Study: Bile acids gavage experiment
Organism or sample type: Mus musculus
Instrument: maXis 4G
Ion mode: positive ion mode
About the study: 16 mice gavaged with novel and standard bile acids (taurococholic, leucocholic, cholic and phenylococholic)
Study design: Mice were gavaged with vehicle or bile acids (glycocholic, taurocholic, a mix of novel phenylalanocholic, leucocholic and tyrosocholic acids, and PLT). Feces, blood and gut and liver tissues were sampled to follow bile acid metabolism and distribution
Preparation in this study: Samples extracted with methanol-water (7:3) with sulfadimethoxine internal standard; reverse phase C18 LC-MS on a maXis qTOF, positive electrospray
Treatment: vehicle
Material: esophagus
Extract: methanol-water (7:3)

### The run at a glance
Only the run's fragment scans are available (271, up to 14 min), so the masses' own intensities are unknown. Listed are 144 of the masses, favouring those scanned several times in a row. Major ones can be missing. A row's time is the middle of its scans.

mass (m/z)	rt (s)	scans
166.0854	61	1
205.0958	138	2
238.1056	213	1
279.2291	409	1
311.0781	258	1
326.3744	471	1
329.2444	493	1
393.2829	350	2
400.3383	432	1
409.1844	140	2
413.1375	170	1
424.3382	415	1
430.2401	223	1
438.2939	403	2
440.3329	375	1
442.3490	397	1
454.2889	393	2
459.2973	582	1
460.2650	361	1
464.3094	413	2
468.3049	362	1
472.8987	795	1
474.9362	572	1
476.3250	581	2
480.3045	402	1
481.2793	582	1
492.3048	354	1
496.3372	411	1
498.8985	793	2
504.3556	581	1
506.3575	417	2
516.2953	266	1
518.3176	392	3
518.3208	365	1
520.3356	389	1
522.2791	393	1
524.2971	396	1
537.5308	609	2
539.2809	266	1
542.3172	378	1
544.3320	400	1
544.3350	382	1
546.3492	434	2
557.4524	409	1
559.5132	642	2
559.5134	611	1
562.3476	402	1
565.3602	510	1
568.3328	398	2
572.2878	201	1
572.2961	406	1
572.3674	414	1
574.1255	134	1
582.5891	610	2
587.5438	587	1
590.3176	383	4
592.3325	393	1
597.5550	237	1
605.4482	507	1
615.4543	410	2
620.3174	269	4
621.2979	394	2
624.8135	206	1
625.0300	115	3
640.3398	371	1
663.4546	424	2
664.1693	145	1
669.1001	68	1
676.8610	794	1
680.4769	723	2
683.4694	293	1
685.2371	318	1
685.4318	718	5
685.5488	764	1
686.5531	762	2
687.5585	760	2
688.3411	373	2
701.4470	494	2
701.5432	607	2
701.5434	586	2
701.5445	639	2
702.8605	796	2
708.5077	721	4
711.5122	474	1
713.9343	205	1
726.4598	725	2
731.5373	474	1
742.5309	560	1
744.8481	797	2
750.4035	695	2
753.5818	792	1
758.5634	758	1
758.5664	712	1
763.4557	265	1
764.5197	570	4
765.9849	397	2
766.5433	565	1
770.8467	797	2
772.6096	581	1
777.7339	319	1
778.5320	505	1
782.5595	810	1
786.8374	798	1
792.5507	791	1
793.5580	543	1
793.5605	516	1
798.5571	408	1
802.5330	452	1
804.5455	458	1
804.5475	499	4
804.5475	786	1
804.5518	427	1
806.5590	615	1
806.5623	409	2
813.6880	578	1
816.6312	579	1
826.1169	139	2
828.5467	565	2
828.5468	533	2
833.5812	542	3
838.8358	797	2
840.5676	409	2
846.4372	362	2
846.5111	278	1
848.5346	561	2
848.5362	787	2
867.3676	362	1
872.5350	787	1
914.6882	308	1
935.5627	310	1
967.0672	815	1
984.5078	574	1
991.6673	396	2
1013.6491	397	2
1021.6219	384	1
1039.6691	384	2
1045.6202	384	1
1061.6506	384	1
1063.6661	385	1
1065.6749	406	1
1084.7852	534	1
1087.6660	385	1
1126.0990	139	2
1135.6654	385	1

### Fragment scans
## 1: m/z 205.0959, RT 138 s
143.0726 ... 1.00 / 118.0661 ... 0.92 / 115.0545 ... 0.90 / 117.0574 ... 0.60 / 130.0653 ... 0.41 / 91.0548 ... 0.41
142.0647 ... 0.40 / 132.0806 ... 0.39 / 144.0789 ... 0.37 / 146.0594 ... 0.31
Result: Putatively Tryptophan (C11H12N2O2, [M+H]+): NC(Cc1c[nH]c2ccccc12)C(=O)O. Class: Organoheterocyclic compounds > Indoles and derivatives.
Peak assignments: 146.0594: C9H8NO+ loss of C2H5NO; 143.0726: C10H9N+•; 142.0647: C10H8N+ loss of CH5NO2; 132.0806: C9H10N+ (*Cc1c[nH]c2ccccc12); 130.0653: C9H8N+ indolylmethyl (quinolinium); 118.0661: C8H8N+ (*c1c[nH]c2ccccc12); 117.0574: C8H7N+•; 115.0545: C9H7+ loss of C2H6N2O2; 91.0548: C7H7+

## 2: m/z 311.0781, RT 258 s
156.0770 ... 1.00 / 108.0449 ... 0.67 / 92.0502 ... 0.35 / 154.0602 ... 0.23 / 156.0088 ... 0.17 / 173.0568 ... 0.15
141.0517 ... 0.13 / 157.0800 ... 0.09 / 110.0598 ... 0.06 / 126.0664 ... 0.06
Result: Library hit: Sulfadimethoxine; C12H14N4O4S; [M+H]+; COc1cc(NS(=O)(=O)c2ccc(N)cc2)nc(OC)n1. The spectrum does not separate it from Sulfadoxine (COc1ncnc(NS(=O)(=O)c2ccc(N)cc2)c1OC).
Peak assignments: 173.0568: C6H9N2O4+; 156.0770: C6H10N3O2+; 154.0602: C6H8N3O2+; 126.0664: C5H8N3O+; 108.0449: C6H6NO+; 92.0502: C6H6N+

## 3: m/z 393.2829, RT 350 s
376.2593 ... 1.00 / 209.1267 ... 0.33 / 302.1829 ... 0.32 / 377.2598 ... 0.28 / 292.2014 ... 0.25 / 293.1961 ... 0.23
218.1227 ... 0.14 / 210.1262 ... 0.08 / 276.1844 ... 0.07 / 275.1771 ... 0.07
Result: Tentatively CC(C)(C)C(=O)Nc1cc(NC(=O)C(C)(C)C)cc(NC(=O)C(C)(C)C)c1 (C21H33N3O3, [M+NH4]+). Estimated probability 0.64. Class: Benzene and substituted derivatives.
Peak assignments: 376.2593: C21H34N3O3+ loss of NH3; 293.1961: C15H25N4O2+; 292.2014: C16H26N3O2+; 275.1771: C16H23N2O2+; 210.1262: C15H16N+
Candidates for C21H33N3O3 [M+NH4]+, with the chance of each: CC(C)(C)C(=O)Nc1cc(NC(=O)C(C)(C)C)cc(NC(=O)C(C)(C)C)c1 64%; N-[3,5-bis(2-methylbutanoylamino)phenyl]-2-methylbutanamide, CCC(C)C(=O)Nc1cc(NC(=O)C(C)CC)cc(NC(=O)C(C)CC)c1 5%; none of these 31%

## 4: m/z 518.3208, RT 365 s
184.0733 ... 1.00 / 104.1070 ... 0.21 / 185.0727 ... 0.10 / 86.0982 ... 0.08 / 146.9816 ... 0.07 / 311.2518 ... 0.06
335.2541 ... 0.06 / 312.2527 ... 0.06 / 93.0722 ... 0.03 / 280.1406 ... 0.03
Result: A weak lead: LPC 18:3, C26H48NO7P, [M+H]+. This scan alone may not settle the call. Estimated probability 0.55.
Peak assignments: 312.2527: C18H34NO3+; 104.1070: C5H14NO+

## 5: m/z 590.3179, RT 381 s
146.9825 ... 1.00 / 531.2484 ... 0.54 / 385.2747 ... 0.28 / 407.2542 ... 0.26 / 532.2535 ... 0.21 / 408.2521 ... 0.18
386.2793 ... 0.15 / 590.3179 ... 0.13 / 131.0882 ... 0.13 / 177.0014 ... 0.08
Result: A weak lead: LPC 22:6, C30H50NO7P, [M+Na]+. Estimated probability 0.65.
Peak assignments: 590.3179: C30H50NNaO7P+ precursor; 531.2484: C27H41NaO7P+ loss of C3H9N; 385.2747: C25H37O3+; 146.9825: C2H5NaO4P+

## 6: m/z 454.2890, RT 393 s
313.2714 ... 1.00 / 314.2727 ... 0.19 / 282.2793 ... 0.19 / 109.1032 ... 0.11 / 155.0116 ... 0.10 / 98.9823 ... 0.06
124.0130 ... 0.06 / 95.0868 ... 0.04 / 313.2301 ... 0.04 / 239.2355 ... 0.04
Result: lysophosphatidylethanolamine; LPE 16:0; C21H44NO7P; [M+H]+.
Peak assignments: 313.2714: C19H37O3+; 282.2793: C18H36NO+; 239.2355: C16H31O+; 95.0868: C7H11+

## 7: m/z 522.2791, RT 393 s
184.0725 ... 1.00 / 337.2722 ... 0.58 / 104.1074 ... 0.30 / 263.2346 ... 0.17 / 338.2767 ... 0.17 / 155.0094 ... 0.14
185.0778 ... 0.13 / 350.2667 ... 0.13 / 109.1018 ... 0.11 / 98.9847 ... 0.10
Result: A weak lead: LPS 18:2, C24H44NO9P, [M+H]+. Estimated probability 0.63.
Peak assignments: 337.2722: C21H37O3+; 155.0094: C3H8O5P+; 109.1018: C8H13+; 104.1074: C5H14NO+; 98.9847: H4O4P+

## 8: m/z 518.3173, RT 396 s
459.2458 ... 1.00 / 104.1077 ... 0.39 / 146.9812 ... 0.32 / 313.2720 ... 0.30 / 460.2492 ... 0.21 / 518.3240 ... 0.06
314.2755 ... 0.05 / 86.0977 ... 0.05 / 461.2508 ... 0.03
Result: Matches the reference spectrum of LPC 16:0: C24H50NO7P, ion [M+Na]+.
Peak assignments: 518.3240: C24H50NNaO7P+ precursor; 459.2458: C21H41NaO7P+ loss of C3H9N; 313.2720: C19H37O3+; 146.9812: C2H5NaO4P+; 104.1077: C5H14NO+

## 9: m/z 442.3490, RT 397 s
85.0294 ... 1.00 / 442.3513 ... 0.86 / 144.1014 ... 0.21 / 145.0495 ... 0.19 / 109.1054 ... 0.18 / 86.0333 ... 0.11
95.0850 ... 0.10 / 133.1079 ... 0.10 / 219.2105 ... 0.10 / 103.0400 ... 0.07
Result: Level 3: CAR 18:1;O | C25H47NO5 | [M+H]+.
Peak assignments: 442.3513: C25H48NO5+ precursor; 219.2105: C16H27+; 145.0495: C6H9O4+; 144.1014: C7H14NO2+; 103.0400: C4H7O3+; 95.0850: C7H11+; 85.0294: C4H5O2+

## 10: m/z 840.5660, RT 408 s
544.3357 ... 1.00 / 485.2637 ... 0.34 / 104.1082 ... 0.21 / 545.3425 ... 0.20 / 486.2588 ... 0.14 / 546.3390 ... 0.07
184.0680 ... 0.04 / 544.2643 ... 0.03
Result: A weak lead: PC 36:2;O2, C44H84NO10P, [M+Na]+. Another ion of the same compound would help confirm this. Estimated probability 0.63.
Peak assignments: 104.1082: C5H14NO+

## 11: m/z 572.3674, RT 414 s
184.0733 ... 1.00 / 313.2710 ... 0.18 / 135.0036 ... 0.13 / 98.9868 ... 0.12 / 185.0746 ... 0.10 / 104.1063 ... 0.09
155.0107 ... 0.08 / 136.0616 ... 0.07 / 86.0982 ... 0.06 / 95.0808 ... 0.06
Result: Lipid: LPC 22:4 (C30H54NO7P, [M+H]+).
Peak assignments: 155.0107: C3H8O5P+; 136.0616: C4H10NO4+; 104.1063: C5H14NO+

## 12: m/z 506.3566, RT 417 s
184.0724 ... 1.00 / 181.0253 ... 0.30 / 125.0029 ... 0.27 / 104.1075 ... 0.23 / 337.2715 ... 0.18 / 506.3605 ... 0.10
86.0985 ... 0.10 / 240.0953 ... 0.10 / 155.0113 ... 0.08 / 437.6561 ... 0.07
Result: [M+H]+ of LPC O-18:2, C26H52NO6P. Estimated probability 0.91.
Peak assignments: 506.3605: C26H53NO6P+ precursor; 337.2715: C21H37O3+; 181.0253: C5H10O5P+; 155.0113: C3H8O5P+; 104.1075: C5H14NO+

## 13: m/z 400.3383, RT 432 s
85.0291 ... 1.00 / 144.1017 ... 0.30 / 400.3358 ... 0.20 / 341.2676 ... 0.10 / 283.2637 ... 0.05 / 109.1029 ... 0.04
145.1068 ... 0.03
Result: Level 3: CAR 16:0 | C23H45NO4 | [M+H]+.
Peak assignments: 341.2676: C20H37O4+ loss of C3H9N; 283.2637: C18H35O2+; 144.1017: C7H14NO2+; 85.0291: C4H5O2+

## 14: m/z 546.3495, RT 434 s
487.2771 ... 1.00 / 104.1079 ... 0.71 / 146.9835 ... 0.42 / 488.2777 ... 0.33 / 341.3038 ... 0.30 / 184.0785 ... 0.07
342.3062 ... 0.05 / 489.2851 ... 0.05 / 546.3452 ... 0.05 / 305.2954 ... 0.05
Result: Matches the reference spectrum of LPC 18:0: C26H54NO7P, ion [M+Na]+.
Peak assignments: 487.2771: C23H45NaO7P+ loss of C3H9N; 341.3038: C21H41O3+; 146.9835: C4H4O4P+; 104.1079: C5H14NO+

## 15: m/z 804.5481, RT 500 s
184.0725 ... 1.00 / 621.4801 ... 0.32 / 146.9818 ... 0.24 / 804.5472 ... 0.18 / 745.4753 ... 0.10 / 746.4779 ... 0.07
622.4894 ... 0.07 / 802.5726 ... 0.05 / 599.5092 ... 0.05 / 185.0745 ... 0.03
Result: [M+H]+ of PC 38:7, C46H78NO8P. Estimated probability 0.93.
Peak assignments: 804.5472: C46H79NO8P+ precursor; 746.4779: C42H69NO8P+ loss of C4H10; 745.4753: C43H70O8P+ loss of C3H9N

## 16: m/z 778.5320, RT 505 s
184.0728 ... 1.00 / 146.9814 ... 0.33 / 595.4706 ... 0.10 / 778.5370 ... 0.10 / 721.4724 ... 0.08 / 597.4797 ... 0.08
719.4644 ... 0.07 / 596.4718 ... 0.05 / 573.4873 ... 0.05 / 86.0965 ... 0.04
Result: [M+H]+ of PC 36:6, C44H76NO8P. Estimated probability 0.99.
Peak assignments: 778.5370: C44H77NO8P+ precursor; 719.4644: C41H68O8P+ loss of C3H9N; 573.4873: C37H65O4+; 86.0965: C5H12N+

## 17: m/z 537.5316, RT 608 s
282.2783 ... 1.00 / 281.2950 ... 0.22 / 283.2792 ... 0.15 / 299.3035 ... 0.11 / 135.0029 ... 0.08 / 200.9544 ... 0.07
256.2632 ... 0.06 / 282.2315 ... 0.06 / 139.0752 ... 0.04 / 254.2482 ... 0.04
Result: [M+H]+ of C34H68N2O2; a weak lead is N-[2-(hexadecanoylamino)ethyl]hexadecanamide, CCCCCCCCCCCCCCCC(=O)NCCNC(=O)CCCCCCCCCCCCCCC or something close to it. Estimated probability 0.68. Class: Fatty Acyls.
Peak assignments: 299.3035: C18H39N2O+; 282.2783: C18H36NO+; 281.2950: C18H37N2+; 256.2632: C16H34NO+

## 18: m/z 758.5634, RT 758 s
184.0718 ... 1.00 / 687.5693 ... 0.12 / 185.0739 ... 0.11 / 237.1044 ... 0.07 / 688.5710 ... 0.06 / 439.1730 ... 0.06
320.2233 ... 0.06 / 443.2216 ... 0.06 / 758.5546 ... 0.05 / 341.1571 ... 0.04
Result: [M+H]+ of PC 34:2, C42H80NO8P (rule-based lipid annotation). Only the total of carbons and double bonds is known.
Peak assignments: 687.5693: C40H80O6P+ loss of C2HNO2; 320.2233: C19H30NO3+

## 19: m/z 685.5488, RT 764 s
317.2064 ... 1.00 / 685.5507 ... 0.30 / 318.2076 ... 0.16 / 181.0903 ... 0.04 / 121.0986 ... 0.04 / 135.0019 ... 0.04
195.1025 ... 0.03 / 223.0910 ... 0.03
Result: Likely the lipid CE 18:3;O (C45H74O3, [M+Na]+). This scan alone may not settle the call. Estimated probability 0.74.
Peak assignments: 685.5507: C45H74NaO3+ precursor; 317.2064: C18H30NaO3+

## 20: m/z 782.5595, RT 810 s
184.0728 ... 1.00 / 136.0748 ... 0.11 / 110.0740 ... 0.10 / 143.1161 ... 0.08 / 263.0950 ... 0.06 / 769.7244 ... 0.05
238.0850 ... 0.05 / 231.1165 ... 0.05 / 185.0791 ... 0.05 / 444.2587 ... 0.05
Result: Likely the lipid PC 36:4 (C44H80NO8P, [M+H]+). Estimated probability 0.73.
Peak assignments: 231.1165: C18H15+; 136.0748: C8H10NO+

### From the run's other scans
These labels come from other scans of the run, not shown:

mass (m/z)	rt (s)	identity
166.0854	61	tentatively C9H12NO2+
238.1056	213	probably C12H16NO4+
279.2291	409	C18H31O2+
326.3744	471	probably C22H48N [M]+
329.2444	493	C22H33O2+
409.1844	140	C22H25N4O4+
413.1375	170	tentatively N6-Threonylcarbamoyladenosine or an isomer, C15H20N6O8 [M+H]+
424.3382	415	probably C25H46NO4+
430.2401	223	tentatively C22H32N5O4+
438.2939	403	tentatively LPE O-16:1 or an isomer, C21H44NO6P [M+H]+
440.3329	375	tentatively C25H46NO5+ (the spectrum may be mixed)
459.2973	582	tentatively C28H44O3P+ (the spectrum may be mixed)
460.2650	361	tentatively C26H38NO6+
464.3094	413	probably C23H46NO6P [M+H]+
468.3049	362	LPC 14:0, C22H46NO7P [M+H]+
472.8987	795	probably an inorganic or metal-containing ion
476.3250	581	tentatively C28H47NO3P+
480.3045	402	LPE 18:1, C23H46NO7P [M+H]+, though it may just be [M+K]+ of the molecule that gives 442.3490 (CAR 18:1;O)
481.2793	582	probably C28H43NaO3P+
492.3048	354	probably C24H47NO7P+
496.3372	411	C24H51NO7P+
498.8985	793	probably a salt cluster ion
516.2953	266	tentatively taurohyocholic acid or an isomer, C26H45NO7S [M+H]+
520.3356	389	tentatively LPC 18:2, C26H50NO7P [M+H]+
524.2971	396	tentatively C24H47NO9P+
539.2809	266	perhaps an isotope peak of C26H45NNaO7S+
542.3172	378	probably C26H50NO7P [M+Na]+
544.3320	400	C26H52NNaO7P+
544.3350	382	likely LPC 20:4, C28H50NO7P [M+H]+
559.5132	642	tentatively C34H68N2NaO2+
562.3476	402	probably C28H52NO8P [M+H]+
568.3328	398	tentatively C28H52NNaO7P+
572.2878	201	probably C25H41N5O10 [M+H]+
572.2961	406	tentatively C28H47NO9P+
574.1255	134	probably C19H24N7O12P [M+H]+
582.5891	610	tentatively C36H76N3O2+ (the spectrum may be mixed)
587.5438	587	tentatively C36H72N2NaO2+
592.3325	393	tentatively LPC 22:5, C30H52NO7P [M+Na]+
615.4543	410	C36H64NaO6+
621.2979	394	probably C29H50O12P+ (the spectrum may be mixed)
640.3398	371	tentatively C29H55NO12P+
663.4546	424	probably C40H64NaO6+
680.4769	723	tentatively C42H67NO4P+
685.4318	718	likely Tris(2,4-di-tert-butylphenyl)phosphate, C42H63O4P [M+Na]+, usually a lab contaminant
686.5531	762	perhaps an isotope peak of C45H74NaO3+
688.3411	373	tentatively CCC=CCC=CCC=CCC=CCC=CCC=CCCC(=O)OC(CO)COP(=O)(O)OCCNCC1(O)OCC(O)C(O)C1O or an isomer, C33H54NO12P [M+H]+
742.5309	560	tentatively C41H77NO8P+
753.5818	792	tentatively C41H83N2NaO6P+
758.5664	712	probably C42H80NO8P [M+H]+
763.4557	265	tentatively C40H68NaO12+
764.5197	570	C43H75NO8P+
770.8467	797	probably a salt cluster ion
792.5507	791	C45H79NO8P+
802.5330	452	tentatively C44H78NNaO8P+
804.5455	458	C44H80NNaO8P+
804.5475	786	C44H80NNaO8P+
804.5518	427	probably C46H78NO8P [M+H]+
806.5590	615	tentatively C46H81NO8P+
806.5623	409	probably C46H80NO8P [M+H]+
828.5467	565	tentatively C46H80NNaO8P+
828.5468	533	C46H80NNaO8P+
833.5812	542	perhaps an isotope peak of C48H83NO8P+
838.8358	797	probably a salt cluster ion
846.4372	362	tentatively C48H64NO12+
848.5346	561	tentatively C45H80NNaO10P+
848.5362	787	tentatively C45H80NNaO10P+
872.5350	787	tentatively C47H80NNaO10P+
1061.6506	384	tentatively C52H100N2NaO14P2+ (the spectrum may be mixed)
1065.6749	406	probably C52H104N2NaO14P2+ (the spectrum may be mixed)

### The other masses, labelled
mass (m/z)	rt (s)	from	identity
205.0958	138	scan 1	putatively Tryptophan, C11H12N2O2 [M+H]+
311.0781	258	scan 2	putatively Sulfadimethoxine or an isomer, C12H14N4O4S [M+H]+, often an added standard
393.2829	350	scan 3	tentatively CC(C)(C)C(=O)Nc1cc(NC(=O)C(C)(C)C)cc(NC(=O)C(C)(C)C)c1, C21H33N3O3 [M+NH4]+, usually a lab contaminant
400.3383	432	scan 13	CAR 16:0, C23H45NO4 [M+H]+
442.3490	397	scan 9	CAR 18:1;O, C25H47NO5 [M+H]+
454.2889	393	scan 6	LPE 16:0, C21H44NO7P [M+H]+
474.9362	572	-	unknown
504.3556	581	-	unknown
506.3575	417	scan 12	LPC O-18:2, C26H52NO6P [M+H]+
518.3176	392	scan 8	putatively LPC 16:0, C24H50NO7P [M+Na]+
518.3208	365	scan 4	tentatively LPC 18:3, C26H48NO7P [M+H]+
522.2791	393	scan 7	tentatively LPS 18:2, C24H44NO9P [M+H]+
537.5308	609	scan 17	tentatively N-[2-(hexadecanoylamino)ethyl]hexadecanamide or an isomer, C34H68N2O2 [M+H]+, usually a lab contaminant
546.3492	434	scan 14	putatively LPC 18:0, C26H54NO7P [M+Na]+
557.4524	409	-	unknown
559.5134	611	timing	probably [M+Na]+ of the molecule that gives 537.5308 (tentatively N-[2-(hexadecanoylamino)ethyl]hexadecanamide or an isomer), usually a lab contaminant
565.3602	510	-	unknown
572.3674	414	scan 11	LPC 22:4, C30H54NO7P [M+H]+
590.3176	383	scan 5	tentatively LPC 22:6, C30H50NO7P [M+Na]+
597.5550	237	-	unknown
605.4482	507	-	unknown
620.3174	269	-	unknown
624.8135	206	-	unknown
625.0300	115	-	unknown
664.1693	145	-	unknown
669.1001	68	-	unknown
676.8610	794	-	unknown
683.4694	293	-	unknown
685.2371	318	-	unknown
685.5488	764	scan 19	likely CE 18:3;O, C45H74O3 [M+Na]+
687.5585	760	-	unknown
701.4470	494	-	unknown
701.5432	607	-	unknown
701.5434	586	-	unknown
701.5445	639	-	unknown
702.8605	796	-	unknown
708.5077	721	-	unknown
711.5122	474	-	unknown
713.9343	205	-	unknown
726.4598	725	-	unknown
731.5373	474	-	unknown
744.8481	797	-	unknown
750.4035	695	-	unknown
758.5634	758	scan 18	PC 34:2, C42H80NO8P [M+H]+
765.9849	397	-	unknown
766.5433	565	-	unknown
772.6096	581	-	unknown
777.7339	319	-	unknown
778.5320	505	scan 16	PC 36:6, C44H76NO8P [M+H]+
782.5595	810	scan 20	likely PC 36:4, C44H80NO8P [M+H]+
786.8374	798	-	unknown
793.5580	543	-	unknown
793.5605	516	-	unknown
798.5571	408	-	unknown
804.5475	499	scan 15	PC 38:7, C46H78NO8P [M+H]+
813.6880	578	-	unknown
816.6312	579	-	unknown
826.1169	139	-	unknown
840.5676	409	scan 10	tentatively PC 36:2;O2, C44H84NO10P [M+Na]+
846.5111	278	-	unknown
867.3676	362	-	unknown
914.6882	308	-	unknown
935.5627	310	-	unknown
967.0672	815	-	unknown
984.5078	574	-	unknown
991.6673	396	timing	probably [2M+H]+ of the molecule that gives 518.3176 (putatively LPC 16:0)
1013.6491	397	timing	probably [2M+Na]+ of the molecule that gives 518.3176 (putatively LPC 16:0)
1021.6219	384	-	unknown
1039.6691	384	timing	probably [2M+H]+ of the molecule that gives 520.3356 (tentatively LPC 18:2)
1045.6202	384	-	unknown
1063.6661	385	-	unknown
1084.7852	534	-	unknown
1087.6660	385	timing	probably [2M+H]+ of the molecule that gives 544.3350 (likely LPC 20:4)
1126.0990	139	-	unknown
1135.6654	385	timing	probably [2M+H]+ of the molecule that gives 590.3176 (tentatively LPC 22:6)

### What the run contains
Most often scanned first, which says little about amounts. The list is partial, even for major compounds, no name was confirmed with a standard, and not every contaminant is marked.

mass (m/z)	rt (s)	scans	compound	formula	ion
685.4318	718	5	likely Tris(2,4-di-tert-butylphenyl)phosphate, usually a lab contaminant	C42H63O4P	[M+Na]+
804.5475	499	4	PC 38:7	C46H78NO8P	[M+H]+
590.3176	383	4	tentatively LPC 22:6	C30H50NO7P	[M+Na]+
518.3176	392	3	putatively LPC 16:0	C24H50NO7P	[M+Na]+
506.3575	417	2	LPC O-18:2	C26H52NO6P	[M+H]+
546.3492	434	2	putatively LPC 18:0	C26H54NO7P	[M+Na]+
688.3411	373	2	tentatively CCC=CCC=CCC=CCC=CCC=CCC=CCCC(=O)OC(CO)COP(=O)(O)OCCNCC1(O)OCC(O)C(O)C1O or an isomer	C33H54NO12P	[M+H]+
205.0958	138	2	putatively Tryptophan	C11H12N2O2	[M+H]+
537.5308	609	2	tentatively N-[2-(hexadecanoylamino)ethyl]hexadecanamide or an isomer, usually a lab contaminant	C34H68N2O2	[M+H]+
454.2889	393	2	LPE 16:0	C21H44NO7P	[M+H]+
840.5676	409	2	tentatively PC 36:2;O2	C44H84NO10P	[M+Na]+
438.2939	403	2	tentatively LPE O-16:1 or an isomer	C21H44NO6P	[M+H]+
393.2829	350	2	tentatively CC(C)(C)C(=O)Nc1cc(NC(=O)C(C)(C)C)cc(NC(=O)C(C)(C)C)c1, usually a lab contaminant	C21H33N3O3	[M+NH4]+
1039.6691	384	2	tentatively LPC 18:2	C26H50NO7P	probably [2M+H]+
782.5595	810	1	likely PC 36:4	C44H80NO8P	[M+H]+
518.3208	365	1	tentatively LPC 18:3	C26H48NO7P	[M+H]+
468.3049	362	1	LPC 14:0	C22H46NO7P	[M+H]+
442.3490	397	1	CAR 18:1;O	C25H47NO5	[M+H]+
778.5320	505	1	PC 36:6	C44H76NO8P	[M+H]+
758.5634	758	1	PC 34:2	C42H80NO8P	[M+H]+
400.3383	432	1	CAR 16:0	C23H45NO4	[M+H]+
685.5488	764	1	likely CE 18:3;O	C45H74O3	[M+Na]+
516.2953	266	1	tentatively taurohyocholic acid or an isomer	C26H45NO7S	[M+H]+
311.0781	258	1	putatively Sulfadimethoxine or an isomer, often an added standard	C12H14N4O4S	[M+H]+
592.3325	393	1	tentatively LPC 22:5	C30H52NO7P	[M+Na]+
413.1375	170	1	tentatively N6-Threonylcarbamoyladenosine or an isomer	C15H20N6O8	[M+H]+
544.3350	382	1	likely LPC 20:4	C28H50NO7P	[M+H]+
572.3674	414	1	LPC 22:4	C30H54NO7P	[M+H]+
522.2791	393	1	tentatively LPS 18:2	C24H44NO9P	[M+H]+